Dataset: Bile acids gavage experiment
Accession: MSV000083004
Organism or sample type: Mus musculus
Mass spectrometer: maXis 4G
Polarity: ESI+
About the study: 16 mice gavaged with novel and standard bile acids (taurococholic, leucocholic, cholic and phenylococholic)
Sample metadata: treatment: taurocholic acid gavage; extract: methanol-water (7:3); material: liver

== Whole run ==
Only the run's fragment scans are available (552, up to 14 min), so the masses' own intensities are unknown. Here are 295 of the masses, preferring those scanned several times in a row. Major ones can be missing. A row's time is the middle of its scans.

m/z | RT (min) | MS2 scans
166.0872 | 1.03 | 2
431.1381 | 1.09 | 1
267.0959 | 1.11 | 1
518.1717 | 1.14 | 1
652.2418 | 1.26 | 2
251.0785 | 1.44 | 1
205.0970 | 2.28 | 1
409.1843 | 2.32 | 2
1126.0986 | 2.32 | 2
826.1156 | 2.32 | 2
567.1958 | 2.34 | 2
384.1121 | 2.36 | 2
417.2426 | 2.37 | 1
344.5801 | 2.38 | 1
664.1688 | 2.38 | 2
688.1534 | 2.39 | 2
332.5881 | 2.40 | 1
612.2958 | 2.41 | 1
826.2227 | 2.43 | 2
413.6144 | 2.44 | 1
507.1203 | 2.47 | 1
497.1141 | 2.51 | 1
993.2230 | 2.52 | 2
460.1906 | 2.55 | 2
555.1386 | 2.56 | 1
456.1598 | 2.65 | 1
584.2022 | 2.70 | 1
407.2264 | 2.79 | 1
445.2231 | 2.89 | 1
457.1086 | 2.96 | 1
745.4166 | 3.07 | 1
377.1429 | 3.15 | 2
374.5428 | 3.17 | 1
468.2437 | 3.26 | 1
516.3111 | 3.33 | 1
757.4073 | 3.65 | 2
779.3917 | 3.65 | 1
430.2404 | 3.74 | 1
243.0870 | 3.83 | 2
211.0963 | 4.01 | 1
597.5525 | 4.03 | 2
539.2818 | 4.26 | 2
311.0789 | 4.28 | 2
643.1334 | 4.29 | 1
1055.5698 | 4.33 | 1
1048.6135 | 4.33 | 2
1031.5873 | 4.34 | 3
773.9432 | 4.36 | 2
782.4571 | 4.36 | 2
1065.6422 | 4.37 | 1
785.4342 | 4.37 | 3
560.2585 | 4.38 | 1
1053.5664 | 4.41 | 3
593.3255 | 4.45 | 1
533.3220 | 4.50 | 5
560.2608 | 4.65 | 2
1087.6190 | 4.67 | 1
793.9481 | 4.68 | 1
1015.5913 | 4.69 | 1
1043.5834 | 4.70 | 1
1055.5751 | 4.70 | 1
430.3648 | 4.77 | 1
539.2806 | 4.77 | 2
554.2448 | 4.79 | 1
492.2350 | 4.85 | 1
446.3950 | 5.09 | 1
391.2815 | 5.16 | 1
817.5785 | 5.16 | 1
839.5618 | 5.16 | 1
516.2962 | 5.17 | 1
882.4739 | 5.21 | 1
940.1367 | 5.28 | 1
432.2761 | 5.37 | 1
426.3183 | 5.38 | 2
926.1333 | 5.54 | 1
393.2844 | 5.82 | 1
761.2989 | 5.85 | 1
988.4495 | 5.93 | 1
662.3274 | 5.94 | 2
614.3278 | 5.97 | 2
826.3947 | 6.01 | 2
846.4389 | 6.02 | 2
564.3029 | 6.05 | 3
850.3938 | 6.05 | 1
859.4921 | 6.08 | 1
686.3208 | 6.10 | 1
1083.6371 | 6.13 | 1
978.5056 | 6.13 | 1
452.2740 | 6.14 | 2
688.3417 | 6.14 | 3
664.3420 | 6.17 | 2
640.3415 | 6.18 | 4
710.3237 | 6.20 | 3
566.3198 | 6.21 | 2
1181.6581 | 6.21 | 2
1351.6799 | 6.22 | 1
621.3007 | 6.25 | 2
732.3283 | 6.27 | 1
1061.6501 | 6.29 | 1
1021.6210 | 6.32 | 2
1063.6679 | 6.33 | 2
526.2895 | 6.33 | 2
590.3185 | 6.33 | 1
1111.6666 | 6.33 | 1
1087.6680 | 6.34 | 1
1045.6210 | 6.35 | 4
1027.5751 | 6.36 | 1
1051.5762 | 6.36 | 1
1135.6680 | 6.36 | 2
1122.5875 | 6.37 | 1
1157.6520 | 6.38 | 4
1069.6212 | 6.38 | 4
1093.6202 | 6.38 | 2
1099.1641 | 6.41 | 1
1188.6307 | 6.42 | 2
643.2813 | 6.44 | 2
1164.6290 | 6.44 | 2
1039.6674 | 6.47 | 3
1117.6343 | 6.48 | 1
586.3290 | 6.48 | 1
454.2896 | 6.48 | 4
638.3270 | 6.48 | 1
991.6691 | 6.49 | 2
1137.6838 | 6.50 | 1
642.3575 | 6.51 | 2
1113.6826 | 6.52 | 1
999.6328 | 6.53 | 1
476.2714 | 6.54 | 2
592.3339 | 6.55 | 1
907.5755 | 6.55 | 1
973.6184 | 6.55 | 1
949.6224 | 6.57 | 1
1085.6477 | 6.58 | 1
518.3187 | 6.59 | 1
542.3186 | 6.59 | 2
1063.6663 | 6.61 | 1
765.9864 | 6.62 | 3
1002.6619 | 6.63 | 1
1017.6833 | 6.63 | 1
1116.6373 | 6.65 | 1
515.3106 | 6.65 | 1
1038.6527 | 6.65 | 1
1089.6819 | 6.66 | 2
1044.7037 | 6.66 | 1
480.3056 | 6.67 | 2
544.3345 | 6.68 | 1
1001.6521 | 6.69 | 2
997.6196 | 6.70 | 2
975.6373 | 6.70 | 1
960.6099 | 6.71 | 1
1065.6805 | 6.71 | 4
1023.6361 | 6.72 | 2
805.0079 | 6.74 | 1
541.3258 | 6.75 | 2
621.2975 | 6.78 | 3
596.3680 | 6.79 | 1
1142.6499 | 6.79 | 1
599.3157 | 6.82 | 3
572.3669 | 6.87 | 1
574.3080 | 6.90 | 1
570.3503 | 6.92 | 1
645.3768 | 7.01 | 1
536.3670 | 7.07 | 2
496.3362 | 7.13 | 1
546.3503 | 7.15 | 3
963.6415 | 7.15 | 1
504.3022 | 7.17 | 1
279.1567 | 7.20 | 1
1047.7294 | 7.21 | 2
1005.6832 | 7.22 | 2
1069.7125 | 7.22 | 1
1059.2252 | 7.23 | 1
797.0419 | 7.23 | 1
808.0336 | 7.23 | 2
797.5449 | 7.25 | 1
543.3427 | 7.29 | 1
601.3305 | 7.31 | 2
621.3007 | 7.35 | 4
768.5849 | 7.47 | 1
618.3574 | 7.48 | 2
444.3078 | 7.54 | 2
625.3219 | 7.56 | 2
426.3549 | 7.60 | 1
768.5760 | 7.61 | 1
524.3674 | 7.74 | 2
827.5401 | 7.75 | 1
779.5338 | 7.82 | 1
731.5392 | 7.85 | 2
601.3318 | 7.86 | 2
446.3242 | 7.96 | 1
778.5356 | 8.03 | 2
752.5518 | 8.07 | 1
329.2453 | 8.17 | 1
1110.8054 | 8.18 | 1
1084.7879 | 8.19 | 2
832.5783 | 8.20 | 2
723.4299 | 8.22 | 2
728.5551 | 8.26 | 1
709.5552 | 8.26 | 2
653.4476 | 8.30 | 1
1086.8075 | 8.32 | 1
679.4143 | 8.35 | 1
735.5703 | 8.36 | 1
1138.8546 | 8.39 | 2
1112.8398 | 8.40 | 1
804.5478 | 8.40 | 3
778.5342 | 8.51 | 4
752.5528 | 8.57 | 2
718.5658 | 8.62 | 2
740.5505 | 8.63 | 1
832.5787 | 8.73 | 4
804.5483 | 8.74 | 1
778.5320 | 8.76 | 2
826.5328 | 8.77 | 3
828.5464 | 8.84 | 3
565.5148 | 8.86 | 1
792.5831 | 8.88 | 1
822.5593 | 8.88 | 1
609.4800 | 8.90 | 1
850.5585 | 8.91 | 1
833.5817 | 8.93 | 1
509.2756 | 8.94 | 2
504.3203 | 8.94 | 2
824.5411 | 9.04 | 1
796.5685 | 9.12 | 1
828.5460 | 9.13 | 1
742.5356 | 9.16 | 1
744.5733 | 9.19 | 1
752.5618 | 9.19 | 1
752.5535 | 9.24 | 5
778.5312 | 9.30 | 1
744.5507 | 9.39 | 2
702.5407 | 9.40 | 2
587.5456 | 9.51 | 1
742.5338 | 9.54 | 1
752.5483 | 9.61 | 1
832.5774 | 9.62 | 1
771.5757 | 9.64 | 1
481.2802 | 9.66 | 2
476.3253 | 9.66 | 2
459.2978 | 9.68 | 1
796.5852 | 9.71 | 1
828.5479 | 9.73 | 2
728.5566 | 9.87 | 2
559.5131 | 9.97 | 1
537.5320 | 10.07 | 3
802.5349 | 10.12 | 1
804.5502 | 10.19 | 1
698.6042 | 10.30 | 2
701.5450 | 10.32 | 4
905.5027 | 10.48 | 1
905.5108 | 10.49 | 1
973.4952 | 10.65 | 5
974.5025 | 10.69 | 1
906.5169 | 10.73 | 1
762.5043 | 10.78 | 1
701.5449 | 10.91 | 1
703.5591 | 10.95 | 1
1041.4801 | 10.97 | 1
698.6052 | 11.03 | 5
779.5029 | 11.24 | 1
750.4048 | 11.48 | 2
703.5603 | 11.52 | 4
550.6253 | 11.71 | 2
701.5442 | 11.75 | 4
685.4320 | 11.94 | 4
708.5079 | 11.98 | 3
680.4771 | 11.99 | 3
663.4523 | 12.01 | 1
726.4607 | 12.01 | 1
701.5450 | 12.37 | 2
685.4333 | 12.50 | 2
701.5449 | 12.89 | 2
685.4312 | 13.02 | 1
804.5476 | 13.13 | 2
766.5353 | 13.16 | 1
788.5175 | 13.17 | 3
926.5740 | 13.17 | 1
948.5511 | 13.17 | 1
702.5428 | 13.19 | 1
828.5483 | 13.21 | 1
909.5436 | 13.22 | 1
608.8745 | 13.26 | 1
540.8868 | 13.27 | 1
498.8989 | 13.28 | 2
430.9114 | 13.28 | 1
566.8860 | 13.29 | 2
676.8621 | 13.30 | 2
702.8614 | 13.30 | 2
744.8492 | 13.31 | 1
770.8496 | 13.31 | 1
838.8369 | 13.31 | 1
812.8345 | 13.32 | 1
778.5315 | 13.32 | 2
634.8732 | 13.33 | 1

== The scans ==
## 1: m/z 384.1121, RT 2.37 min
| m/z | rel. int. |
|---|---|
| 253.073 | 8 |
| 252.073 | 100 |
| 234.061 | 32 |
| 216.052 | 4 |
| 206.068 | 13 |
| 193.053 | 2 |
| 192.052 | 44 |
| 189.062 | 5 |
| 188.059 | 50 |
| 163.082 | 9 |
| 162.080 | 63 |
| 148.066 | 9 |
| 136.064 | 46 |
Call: [M+H]+, C14H17N5O8, O=C(O)CC(Nc1ncnc2c1ncn2C1OC(CO)C(O)C1O)C(=O)O, S-N6-succinyladenosine [level 2]. (Nucleosides, nucleotides, and analogues > Purine nucleosides).
Assigned peaks: 252.073 C9H10N5O4+ from *n1cnc2c(NC(CC(=O)O)C(=O)O)ncnc21; 234.061 C8H12NO7+; 206.068 C8H8N5O2+; 192.052 C7H6N5O2+; 188.059 C10H8N2O2+•; 162.080 C9H10N2O+•; 136.064 C7H8N2O+•

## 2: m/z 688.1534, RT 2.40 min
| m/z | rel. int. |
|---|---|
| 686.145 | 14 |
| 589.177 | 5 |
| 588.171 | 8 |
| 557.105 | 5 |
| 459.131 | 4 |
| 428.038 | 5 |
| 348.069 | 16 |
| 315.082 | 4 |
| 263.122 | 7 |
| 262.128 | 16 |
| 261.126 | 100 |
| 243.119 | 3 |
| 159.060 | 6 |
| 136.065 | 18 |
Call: [M+H]+ of C21H35N7O13P2S: 3'-Dephosphocoenzyme A, CC(C)(COP(=O)(O)OP(=O)(O)OCC1OC(n2cnc3c(N)ncnc32)C(O)C1O)C(O)C(=O)NCCC(=O)NCCS. Likely class: Purine nucleotides.
Ranked candidates for C21H35N7O13P2S [M+H]+: 3'-Dephosphocoenzyme A, CC(C)(COP(=O)(O)OP(=O)(O)OCC1OC(n2cnc3c(N)ncnc32)C(O)C1O)C(O)C(=O)NCCC(=O)NCCS, p=0.96; something else, p=0.04

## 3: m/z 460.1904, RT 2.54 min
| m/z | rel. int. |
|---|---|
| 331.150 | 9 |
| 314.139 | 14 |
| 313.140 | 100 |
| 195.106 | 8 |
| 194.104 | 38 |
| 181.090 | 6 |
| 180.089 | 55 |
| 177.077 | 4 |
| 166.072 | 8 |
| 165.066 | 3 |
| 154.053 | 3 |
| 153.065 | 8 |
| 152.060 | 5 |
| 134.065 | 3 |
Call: [M+H]+ of C20H25N7O6: 5-methyltetrahydrofolic acid, CN1c2c(nc(N)[nH]c2=O)NCC1CNc1ccc(C(=O)NC(CCC(=O)O)C(=O)O)cc1. Likely class: Pteridines and derivatives.
Assigned peaks: 194.104 C8H12N5O+ from *CC1CNc2nc(N)[nH]c(=O)c2N1C; 180.089 C7H10N5O+ from *C1CNc2nc(N)[nH]c(=O)c2N1C; 166.072 C6H8N5O+
Ranked candidates for C20H25N7O6 [M+H]+: 5-methyltetrahydrofolic acid, CN1c2c(nc(N)[nH]c2=O)NCC1CNc1ccc(C(=O)NC(CCC(=O)O)C(=O)O)cc1, p=0.93; something else, p=0.07

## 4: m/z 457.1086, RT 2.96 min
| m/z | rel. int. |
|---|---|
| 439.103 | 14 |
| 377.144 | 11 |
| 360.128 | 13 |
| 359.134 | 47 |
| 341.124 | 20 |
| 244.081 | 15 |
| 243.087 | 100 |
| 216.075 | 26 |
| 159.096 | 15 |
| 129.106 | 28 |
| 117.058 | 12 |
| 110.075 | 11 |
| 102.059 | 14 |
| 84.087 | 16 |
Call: Likely flavin mononucleotide, Cc1cc2nc3c(O)nc(=O)nc-3n(CC(O)C(O)C(O)COP(=O)(O)O)c2cc1C (C17H21N4O9P, [M+H]+). Likely class: Pteridines and derivatives.
Assigned peaks: 439.103 C17H20N4O8P+ (loss of H2O); 359.134 C17H19N4O5+ from *CC(O)C(O)C(O)Cn1c2nc(=O)nc(O)c-2nc2cc(C)c(C)cc21; 244.081 C10H14NO6+; 216.075 C4H15N3O5P+
Ranked candidates for C17H21N4O9P [M+H]+: flavin mononucleotide, Cc1cc2nc3c(O)nc(=O)nc-3n(CC(O)C(O)C(O)COP(=O)(O)O)c2cc1C, p=0.78; Cc1cc2nc3c(=O)[nH]c(=O)nc-3n(CC(O)C(O)C(CO)OP(=O)(O)O)c2cc1C, p=0.08; Cc1cc2nc3c(=O)[nH]c(=O)nc-3n(CC(O)C(OP(=O)(O)O)C(O)CO)c2cc1C, p=0.05; Cc1ccc2c(nc3c(=O)[nH]c(=O)nc-3n2CC(O)C(O)C(O)COP(=O)(O)O)c1C, p=0.03; something else, p=0.06

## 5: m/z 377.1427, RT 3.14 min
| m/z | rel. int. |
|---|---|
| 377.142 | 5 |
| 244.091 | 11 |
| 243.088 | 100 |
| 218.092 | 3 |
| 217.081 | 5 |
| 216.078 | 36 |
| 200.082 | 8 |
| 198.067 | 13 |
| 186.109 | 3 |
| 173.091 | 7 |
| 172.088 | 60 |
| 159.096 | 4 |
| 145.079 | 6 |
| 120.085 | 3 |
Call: C17H20N4O6, [M+H]+: Riboflavin or an isomer (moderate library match). Cc1cc2nc3c(=O)[nH]c(=O)nc-3n(CC(O)C(O)C(O)CO)c2cc1C. Class: Organoheterocyclic compounds / Pteridines and derivatives.
Assigned peaks: 216.078 C11H10N3O2+; 200.082 C11H10N3O+; 198.067 C11H8N3O+; 172.088 C12H12O+•

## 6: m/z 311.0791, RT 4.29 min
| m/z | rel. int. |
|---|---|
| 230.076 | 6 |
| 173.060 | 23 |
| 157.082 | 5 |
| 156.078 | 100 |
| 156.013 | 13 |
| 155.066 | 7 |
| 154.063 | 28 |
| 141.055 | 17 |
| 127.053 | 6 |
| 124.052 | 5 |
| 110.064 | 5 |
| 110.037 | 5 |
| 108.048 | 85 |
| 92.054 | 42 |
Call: [M+H]+ of Sulfadimethoxine (C12H14N4O4S); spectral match. COc1cc(NS(=O)(=O)c2ccc(N)cc2)nc(OC)n1 Could also be Sulfadoxine (COc1ncnc(NS(=O)(=O)c2ccc(N)cc2)c1OC). Compound class: Benzene and substituted derivatives.
Assigned peaks: 156.078 C6H10N3O2+; 154.063 C8H10O3+•; 141.055 C7H9O3+; 108.048 C3H10NOS+

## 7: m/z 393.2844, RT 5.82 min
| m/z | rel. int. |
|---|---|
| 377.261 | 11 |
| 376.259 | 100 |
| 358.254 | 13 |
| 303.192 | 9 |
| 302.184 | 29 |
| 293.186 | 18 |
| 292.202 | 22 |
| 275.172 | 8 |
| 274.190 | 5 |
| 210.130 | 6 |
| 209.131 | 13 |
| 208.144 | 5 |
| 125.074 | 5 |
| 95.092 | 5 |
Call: [M+NH4]+ of C21H33N3O3; best candidate, uncertain: CC(C)(C)C(=O)Nc1cc(NC(=O)C(C)(C)C)cc(NC(=O)C(C)(C)C)c1. Likely class: Benzene and substituted derivatives.
Assigned peaks: 376.259 C21H34N3O3+ (loss of NH3); 293.186 C16H25N2O3+; 292.202 C16H26N3O2+; 208.144 C11H18N3O+
Ranked candidates for C21H33N3O3 [M+NH4]+: CC(C)(C)C(=O)Nc1cc(NC(=O)C(C)(C)C)cc(NC(=O)C(C)(C)C)c1, p=0.63; N-[3,5-bis(2-methylbutanoylamino)phenyl]-2-methylbutanamide, CCC(C)C(=O)Nc1cc(NC(=O)C(C)CC)cc(NC(=O)C(C)CC)c1, p=0.05; something else, p=0.32

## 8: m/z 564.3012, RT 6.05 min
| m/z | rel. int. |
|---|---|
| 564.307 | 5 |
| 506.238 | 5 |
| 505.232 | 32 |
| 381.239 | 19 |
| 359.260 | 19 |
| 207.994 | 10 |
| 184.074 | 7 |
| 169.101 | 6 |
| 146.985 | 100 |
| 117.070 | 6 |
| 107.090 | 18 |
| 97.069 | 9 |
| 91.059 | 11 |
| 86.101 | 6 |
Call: Probably LPC 20:5, C28H48NO7P, as [M+Na]+.
Assigned peaks: 564.307 C28H48NNaO7P+ precursor; 505.232 C25H39NaO7P+ (loss of C3H9N); 359.260 C23H35O3+; 169.101 C13H13+; 146.985 C4H4O4P+; 117.070 C9H9+

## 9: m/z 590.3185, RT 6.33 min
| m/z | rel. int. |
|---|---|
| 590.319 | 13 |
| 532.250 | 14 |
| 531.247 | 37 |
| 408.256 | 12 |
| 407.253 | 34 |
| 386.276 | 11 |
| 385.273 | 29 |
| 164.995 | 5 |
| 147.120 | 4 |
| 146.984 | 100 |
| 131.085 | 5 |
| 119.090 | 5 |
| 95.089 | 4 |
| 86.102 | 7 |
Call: A weak lead: LPC 22:6, C30H50NO7P, [M+Na]+.
Assigned peaks: 590.319 C30H50NNaO7P+ precursor; 531.247 C27H41NaO7P+ (loss of C3H9N); 146.984 C4H4O4P+; 131.085 C10H11+

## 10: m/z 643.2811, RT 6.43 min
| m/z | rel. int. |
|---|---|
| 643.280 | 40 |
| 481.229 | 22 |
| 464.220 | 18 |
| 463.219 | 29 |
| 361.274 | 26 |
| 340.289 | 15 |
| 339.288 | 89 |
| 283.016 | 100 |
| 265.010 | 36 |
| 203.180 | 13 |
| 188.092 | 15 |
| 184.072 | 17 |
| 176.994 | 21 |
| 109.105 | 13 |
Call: A weak lead: LPI 20:4, C29H49O12P, [M+Na]+.
Assigned peaks: 643.280 C29H49NaO12P+ precursor; 339.288 C19H40NaO3+; 265.010 C6H11NaO8P+; 203.180 C15H23+

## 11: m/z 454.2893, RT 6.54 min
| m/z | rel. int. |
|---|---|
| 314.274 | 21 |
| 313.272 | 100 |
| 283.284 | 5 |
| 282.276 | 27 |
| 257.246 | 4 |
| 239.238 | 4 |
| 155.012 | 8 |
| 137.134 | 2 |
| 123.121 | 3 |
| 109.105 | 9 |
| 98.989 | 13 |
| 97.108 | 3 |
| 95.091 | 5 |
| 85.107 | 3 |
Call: Fragments are those of a lysophosphatidylethanolamine. Mass fits LPE 16:0, C21H44NO7P, as [M+H]+.
Assigned peaks: 239.238 C16H31O+

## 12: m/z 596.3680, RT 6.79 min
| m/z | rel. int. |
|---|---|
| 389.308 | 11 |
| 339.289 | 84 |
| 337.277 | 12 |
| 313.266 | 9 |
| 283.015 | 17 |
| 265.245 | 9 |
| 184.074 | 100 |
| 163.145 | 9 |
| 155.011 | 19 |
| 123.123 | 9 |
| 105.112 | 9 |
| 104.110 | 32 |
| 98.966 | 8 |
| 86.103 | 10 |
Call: A weak lead: LPC 24:6, C32H54NO7P, [M+H]+.
Assigned peaks: 389.308 C25H41O3+; 339.289 C21H39O3+; 184.074 C5H15NO4P+; 155.011 C3H8O5P+

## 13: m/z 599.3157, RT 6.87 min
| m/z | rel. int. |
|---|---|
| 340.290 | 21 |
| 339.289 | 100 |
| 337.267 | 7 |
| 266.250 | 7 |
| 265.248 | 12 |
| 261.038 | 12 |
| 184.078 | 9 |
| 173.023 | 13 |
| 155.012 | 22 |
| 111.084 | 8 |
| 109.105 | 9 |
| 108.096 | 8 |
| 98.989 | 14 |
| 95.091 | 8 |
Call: A weak lead: LPI 18:1, C27H51O12P, [M+H]+. This scan alone may not settle the call.
Assigned peaks: 339.289 C21H39O3+; 261.038 C6H14O9P+

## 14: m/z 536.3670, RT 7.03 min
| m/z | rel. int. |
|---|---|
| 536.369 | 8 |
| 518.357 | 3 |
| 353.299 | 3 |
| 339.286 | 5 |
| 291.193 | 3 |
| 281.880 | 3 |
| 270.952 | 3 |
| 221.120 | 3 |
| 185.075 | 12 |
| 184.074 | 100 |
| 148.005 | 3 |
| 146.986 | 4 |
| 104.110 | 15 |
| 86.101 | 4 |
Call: A weak lead: LPC 19:1, C27H54NO7P, [M+H]+. This scan alone may not settle the call.
Assigned peaks: 536.369 C27H55NO7P+ precursor; 184.074 C5H15NO4P+

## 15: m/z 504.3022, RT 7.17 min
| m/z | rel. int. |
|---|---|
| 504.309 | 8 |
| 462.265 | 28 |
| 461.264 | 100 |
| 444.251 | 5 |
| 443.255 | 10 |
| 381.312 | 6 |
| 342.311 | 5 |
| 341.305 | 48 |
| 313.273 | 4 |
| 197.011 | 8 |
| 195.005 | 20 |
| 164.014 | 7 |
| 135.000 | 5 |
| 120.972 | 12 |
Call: A weak lead: LPE 18:0, C23H48NO7P, [M+Na]+.
Assigned peaks: 504.309 C23H48NNaO7P+ precursor; 461.264 C21H43NaO7P+ (loss of C2H5N); 444.251 C20H40NNaO6P+ (loss of C3H8O); 443.255 C21H41NaO6P+ (loss of C2H7NO); 381.312 C20H46O4P+; 341.305 C21H41O3+

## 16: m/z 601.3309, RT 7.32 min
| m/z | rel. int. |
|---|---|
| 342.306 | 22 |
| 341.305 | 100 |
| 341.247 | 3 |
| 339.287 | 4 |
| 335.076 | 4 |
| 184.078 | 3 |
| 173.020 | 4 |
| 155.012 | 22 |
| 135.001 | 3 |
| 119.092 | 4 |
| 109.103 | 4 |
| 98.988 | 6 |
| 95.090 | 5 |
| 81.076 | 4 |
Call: Probably LPI 18:0, C27H53O12P, as [M+H]+. This scan alone may not settle the call.
Assigned peaks: 341.305 C21H41O3+

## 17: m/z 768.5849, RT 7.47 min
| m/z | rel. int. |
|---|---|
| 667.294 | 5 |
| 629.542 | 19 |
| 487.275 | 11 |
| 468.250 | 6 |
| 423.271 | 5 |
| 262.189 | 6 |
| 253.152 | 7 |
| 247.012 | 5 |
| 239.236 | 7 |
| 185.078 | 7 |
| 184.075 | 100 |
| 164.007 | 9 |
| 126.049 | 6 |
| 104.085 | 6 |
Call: Level 3: PC O-36:4 | C44H82NO7P | [M+H]+.
Assigned peaks: 239.236 C16H31O+; 184.075 C5H15NO4P+

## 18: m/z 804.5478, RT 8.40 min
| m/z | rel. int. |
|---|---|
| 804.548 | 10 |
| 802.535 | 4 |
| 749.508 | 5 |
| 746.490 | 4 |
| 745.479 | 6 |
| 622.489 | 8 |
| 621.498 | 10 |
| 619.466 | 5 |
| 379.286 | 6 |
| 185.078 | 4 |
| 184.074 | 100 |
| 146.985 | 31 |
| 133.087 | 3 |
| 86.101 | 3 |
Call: Lipid PC 38:7 (C46H78NO8P, [M+H]+); chains and positions are not fixed.
Assigned peaks: 804.548 C46H79NO8P+ precursor; 745.479 C43H70O8P+ (loss of C3H9N); 379.286 C23H39O4+; 184.074 C5H15NO4P+; 146.985 C4H4O4P+

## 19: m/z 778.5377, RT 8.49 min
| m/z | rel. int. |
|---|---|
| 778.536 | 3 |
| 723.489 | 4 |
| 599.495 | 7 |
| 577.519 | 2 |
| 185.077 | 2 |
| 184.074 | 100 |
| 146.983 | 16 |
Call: Lipid PC 36:6 (C44H76NO8P, [M+H]+); chains and positions are not fixed.
Assigned peaks: 778.536 C44H77NO8P+ precursor; 184.074 C5H15NO4P+

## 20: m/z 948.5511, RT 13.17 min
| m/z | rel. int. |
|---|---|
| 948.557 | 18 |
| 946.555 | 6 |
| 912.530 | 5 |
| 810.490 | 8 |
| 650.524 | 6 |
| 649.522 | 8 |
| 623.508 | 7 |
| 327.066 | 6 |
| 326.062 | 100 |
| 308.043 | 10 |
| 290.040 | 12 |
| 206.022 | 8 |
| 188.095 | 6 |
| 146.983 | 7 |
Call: Tentatively CCC=CCC=CCC=CCC=CCC=CCC=CCCC(=O)OC(COC(=O)CCCCCCCCCCCCCCC)COP(=O)(O)OCCNCC1(O)OCC(O)C(O)C1O or a related isomer (C49H84NO13P, [M+Na]+). Likely class: Glycerophospholipids. This ion alone may not settle the call.
Assigned peaks: 649.522 C43H69O4+; 290.040 C8H14NNaO7P+; 146.983 C2H5NaO4P+

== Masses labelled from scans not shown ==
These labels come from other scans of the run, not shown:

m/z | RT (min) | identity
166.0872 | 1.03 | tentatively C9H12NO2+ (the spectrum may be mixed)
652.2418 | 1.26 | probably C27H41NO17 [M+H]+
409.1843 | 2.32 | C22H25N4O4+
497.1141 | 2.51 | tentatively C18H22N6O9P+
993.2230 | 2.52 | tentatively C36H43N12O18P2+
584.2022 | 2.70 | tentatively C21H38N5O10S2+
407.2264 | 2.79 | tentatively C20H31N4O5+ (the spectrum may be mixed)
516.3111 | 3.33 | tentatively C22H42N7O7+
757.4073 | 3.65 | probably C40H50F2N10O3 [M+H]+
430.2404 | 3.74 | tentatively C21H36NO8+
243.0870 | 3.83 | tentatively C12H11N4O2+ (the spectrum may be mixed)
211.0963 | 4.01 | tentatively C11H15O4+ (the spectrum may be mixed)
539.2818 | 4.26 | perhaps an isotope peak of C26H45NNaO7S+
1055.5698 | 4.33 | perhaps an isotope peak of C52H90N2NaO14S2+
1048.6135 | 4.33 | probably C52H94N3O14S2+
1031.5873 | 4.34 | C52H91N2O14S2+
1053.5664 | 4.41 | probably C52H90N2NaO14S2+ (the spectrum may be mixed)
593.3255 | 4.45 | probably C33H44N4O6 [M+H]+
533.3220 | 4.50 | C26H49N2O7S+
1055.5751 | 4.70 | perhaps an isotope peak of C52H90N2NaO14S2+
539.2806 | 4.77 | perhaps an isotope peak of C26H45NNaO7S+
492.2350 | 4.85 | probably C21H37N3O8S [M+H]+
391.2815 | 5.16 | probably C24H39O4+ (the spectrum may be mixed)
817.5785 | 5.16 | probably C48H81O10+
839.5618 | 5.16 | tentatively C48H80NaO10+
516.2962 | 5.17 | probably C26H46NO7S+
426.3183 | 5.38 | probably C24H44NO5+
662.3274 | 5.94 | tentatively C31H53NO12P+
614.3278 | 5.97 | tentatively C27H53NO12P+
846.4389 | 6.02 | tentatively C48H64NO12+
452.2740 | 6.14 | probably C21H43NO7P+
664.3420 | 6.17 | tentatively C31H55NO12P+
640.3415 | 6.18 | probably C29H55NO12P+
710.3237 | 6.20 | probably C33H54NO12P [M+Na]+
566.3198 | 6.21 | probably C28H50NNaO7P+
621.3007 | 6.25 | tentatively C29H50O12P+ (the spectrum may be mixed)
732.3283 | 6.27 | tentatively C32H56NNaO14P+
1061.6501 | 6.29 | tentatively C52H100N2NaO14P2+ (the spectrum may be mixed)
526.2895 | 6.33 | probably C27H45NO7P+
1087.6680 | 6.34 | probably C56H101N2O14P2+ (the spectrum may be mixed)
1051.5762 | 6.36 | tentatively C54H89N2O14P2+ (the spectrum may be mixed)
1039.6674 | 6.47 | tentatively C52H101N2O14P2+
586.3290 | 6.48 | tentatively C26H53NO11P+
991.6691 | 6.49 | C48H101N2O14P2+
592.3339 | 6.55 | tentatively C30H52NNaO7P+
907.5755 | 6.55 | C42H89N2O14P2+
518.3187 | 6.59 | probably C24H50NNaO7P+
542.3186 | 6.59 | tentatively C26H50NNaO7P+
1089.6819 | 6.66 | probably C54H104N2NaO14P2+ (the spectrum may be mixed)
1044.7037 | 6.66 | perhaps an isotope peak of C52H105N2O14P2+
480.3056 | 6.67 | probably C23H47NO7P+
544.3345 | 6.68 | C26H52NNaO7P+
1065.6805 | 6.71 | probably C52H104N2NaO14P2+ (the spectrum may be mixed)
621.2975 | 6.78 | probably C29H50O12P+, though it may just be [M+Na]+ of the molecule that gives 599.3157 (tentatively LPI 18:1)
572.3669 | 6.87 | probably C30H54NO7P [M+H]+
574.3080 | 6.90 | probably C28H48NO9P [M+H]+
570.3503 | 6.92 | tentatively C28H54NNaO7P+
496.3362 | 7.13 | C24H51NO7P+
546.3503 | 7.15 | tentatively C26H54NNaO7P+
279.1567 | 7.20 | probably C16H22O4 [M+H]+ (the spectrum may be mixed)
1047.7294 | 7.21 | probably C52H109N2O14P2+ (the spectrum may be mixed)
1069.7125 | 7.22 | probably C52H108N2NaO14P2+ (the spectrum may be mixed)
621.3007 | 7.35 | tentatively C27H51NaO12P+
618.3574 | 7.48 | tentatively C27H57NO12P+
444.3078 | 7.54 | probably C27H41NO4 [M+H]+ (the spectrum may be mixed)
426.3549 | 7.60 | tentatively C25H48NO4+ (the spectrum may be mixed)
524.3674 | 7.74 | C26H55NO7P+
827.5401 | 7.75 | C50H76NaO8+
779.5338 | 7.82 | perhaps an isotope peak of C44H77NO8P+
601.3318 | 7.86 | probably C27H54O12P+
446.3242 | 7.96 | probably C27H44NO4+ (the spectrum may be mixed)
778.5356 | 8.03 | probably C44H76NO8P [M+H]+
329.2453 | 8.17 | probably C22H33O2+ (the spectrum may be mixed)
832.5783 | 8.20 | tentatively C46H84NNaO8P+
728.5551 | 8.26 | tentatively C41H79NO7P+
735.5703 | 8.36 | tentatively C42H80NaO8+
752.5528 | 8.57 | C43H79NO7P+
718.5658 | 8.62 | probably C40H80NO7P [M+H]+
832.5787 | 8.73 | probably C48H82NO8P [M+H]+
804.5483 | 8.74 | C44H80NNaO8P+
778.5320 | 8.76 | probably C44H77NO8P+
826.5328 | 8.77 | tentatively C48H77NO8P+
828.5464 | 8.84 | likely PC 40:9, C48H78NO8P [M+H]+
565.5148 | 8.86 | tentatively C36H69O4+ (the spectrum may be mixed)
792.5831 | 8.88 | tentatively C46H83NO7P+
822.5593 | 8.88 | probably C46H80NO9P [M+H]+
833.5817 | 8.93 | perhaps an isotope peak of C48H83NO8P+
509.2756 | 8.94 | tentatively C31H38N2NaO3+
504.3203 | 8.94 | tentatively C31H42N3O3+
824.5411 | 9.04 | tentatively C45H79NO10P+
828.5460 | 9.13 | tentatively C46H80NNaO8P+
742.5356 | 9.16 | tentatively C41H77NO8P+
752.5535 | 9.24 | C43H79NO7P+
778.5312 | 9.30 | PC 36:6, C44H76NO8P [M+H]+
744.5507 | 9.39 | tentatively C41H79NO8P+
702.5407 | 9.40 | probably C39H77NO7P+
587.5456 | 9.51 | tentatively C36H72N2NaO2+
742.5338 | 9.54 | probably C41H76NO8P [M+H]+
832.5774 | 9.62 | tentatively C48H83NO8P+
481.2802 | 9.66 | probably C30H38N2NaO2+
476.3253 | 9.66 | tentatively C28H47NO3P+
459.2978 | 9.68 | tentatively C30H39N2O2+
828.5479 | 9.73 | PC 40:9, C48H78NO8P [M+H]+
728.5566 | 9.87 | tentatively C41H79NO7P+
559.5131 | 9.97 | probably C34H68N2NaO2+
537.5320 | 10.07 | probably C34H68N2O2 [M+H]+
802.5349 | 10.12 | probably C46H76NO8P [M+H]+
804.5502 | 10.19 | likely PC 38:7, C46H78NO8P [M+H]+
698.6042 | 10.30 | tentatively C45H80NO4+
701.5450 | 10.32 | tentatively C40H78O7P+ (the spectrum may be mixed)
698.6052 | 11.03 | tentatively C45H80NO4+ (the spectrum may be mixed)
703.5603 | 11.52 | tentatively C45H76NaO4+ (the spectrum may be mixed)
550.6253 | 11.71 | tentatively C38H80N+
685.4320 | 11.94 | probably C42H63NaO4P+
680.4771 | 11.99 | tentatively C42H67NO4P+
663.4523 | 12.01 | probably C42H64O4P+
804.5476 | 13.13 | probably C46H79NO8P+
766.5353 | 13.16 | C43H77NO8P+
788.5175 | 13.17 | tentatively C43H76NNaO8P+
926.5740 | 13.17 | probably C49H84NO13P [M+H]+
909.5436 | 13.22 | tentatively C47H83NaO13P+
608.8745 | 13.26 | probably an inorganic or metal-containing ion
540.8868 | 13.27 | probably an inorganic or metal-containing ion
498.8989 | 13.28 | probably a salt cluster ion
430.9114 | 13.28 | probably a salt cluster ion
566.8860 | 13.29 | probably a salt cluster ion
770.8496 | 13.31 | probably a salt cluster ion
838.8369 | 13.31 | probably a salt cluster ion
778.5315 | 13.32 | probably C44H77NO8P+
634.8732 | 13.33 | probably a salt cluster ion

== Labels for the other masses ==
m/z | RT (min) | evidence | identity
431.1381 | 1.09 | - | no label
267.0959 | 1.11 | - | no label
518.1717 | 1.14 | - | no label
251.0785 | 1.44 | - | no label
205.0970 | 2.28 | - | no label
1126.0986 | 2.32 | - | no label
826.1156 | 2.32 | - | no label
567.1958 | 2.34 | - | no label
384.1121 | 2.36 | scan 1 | putatively S-N6-succinyladenosine, C14H17N5O8 [M+H]+
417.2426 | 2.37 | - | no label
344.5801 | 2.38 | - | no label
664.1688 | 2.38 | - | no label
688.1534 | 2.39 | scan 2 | 3'-Dephosphocoenzyme A, C21H35N7O13P2S [M+H]+
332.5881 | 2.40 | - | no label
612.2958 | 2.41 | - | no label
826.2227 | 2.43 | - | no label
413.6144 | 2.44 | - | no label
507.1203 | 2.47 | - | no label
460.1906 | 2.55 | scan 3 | 5-methyltetrahydrofolic acid, C20H25N7O6 [M+H]+
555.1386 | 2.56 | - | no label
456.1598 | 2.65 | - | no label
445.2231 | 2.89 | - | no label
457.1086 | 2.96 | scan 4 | likely flavin mononucleotide, C17H21N4O9P [M+H]+
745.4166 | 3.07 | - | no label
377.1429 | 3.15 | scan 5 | tentatively Riboflavin or an isomer, C17H20N4O6 [M+H]+
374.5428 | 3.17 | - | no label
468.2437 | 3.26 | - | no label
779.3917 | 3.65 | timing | probably [M+Na]+ of the molecule that gives 757.4073 (C40H50F2N10O3)
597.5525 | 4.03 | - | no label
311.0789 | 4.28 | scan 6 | putatively Sulfadimethoxine or an isomer, C12H14N4O4S [M+H]+, often an added standard
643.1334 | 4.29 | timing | probably [2M+Na]+ of the molecule that gives 311.0789 (putatively Sulfadimethoxine or an isomer), often an added standard
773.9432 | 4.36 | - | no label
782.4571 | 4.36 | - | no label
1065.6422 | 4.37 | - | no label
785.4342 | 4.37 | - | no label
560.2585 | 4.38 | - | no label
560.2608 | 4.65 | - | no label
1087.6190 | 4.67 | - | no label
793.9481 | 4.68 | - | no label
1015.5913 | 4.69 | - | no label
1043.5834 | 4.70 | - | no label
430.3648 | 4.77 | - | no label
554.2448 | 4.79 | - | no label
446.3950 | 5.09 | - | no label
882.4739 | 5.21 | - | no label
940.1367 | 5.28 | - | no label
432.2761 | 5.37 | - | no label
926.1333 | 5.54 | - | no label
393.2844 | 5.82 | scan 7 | tentatively CC(C)(C)C(=O)Nc1cc(NC(=O)C(C)(C)C)cc(NC(=O)C(C)(C)C)c1, C21H33N3O3 [M+NH4]+, usually a lab contaminant
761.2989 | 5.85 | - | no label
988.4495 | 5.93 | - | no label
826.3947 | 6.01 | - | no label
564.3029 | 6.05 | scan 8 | likely LPC 20:5, C28H48NO7P [M+Na]+
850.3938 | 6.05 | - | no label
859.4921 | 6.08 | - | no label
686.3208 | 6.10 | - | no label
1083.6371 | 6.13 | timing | probably [2M+H]+ of the molecule that gives 564.3029 (likely LPC 20:5)
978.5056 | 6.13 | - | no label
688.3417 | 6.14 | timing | probably [M+H]+ of the molecule that gives 710.3237 (C33H54NO12P)
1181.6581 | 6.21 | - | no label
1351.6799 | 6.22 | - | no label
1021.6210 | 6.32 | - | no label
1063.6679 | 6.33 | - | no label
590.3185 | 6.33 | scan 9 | tentatively LPC 22:6, C30H50NO7P [M+Na]+
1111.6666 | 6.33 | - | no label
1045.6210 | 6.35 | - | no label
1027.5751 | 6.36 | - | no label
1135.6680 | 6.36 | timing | probably [2M+H]+ of the molecule that gives 590.3185 (tentatively LPC 22:6)
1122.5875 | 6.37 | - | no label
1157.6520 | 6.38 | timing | probably [2M+Na]+ of the molecule that gives 590.3185 (tentatively LPC 22:6)
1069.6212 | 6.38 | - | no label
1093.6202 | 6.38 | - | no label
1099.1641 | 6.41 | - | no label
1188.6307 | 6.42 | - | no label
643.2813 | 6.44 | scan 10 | tentatively LPI 20:4, C29H49O12P [M+Na]+
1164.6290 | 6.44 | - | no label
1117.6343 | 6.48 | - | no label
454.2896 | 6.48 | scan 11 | LPE 16:0, C21H44NO7P [M+H]+
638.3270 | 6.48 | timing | probably [M+NH4]+ of the molecule that gives 643.2813 (tentatively LPI 20:4)
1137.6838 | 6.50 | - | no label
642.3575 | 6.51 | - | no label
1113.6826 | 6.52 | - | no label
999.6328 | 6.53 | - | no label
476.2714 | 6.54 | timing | probably [M+Na]+ of the molecule that gives 454.2896 (LPE 16:0)
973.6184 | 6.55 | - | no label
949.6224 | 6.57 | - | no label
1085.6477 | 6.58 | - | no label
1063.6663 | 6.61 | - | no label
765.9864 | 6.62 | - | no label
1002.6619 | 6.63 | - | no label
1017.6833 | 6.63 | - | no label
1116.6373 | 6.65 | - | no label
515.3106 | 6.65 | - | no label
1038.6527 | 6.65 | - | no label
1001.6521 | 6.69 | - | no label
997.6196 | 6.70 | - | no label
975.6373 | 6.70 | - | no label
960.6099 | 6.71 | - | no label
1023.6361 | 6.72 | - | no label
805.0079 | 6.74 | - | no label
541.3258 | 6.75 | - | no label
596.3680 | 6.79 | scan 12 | tentatively LPC 24:6, C32H54NO7P [M+H]+
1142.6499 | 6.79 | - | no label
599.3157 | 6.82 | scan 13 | tentatively LPI 18:1, C27H51O12P [M+H]+
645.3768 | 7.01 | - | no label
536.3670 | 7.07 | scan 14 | tentatively LPC 19:1, C27H54NO7P [M+H]+
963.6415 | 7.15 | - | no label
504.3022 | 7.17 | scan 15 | tentatively LPE 18:0, C23H48NO7P [M+Na]+
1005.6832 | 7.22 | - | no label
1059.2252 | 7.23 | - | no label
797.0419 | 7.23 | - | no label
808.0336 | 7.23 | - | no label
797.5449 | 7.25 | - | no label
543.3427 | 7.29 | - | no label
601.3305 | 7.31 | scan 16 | likely LPI 18:0, C27H53O12P [M+H]+
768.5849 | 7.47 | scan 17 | PC O-36:4, C44H82NO7P [M+H]+
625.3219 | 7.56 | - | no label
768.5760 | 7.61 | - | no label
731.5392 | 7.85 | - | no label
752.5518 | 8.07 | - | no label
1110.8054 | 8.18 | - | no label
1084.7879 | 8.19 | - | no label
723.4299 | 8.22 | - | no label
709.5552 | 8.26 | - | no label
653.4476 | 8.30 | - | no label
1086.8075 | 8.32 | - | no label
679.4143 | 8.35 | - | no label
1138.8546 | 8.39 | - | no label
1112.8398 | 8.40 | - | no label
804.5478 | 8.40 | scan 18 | PC 38:7, C46H78NO8P [M+H]+
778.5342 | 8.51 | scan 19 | PC 36:6, C44H76NO8P [M+H]+
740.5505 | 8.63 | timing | probably [M+Na]+ of the molecule that gives 718.5658 (C40H80NO7P)
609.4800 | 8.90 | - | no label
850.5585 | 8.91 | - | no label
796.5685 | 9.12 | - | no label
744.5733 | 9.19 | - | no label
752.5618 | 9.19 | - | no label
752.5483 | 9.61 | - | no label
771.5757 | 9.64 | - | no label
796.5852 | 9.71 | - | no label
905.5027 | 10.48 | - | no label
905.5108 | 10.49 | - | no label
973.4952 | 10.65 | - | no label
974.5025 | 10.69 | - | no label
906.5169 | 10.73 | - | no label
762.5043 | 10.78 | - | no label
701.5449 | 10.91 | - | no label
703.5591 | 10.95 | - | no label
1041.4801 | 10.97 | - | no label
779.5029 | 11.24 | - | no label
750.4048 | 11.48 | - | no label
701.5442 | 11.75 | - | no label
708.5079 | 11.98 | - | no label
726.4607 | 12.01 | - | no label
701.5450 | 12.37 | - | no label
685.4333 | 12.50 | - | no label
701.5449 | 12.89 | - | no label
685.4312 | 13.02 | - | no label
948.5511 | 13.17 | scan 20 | tentatively CCC=CCC=CCC=CCC=CCC=CCC=CCCC(=O)OC(COC(=O)CCCCCCCCCCCCCCC)COP(=O)(O)OCCNCC1(O)OCC(O)C(O)C1O or an isomer, C49H84NO13P [M+Na]+
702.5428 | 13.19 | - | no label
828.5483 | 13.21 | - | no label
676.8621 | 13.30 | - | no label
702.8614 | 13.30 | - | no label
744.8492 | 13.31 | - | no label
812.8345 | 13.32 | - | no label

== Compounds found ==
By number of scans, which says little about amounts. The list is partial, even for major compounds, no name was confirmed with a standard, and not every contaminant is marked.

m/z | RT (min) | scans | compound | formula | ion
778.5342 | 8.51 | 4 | PC 36:6 | C44H76NO8P | [M+H]+
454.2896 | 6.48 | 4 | LPE 16:0 | C21H44NO7P | [M+H]+
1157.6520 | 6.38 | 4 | tentatively LPC 22:6 | C30H50NO7P | probably [2M+Na]+
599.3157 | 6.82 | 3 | tentatively LPI 18:1 | C27H51O12P | [M+H]+
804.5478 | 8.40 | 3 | PC 38:7 | C46H78NO8P | [M+H]+
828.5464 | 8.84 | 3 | likely PC 40:9 | C48H78NO8P | [M+H]+
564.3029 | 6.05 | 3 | likely LPC 20:5 | C28H48NO7P | [M+Na]+
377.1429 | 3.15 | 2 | tentatively Riboflavin or an isomer | C17H20N4O6 | [M+H]+
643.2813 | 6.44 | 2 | tentatively LPI 20:4 | C29H49O12P | [M+Na]+
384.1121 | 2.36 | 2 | putatively S-N6-succinyladenosine | C14H17N5O8 | [M+H]+
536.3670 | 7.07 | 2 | tentatively LPC 19:1 | C27H54NO7P | [M+H]+
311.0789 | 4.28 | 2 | putatively Sulfadimethoxine or an isomer, often an added standard | C12H14N4O4S | [M+H]+
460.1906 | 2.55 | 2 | 5-methyltetrahydrofolic acid | C20H25N7O6 | [M+H]+
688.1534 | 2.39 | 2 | 3'-Dephosphocoenzyme A | C21H35N7O13P2S | [M+H]+
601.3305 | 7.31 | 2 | likely LPI 18:0 | C27H53O12P | [M+H]+
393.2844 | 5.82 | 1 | tentatively CC(C)(C)C(=O)Nc1cc(NC(=O)C(C)(C)C)cc(NC(=O)C(C)(C)C)c1, usually a lab contaminant | C21H33N3O3 | [M+NH4]+
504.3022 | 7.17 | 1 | tentatively LPE 18:0 | C23H48NO7P | [M+Na]+
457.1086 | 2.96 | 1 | likely flavin mononucleotide | C17H21N4O9P | [M+H]+
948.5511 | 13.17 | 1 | tentatively CCC=CCC=CCC=CCC=CCC=CCC=CCCC(=O)OC(COC(=O)CCCCCCCCCCCCCCC)COP(=O)(O)OCCNCC1(O)OCC(O)C(O)C1O or an isomer | C49H84NO13P | [M+Na]+
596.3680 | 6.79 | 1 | tentatively LPC 24:6 | C32H54NO7P | [M+H]+
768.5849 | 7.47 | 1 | PC O-36:4 | C44H82NO7P | [M+H]+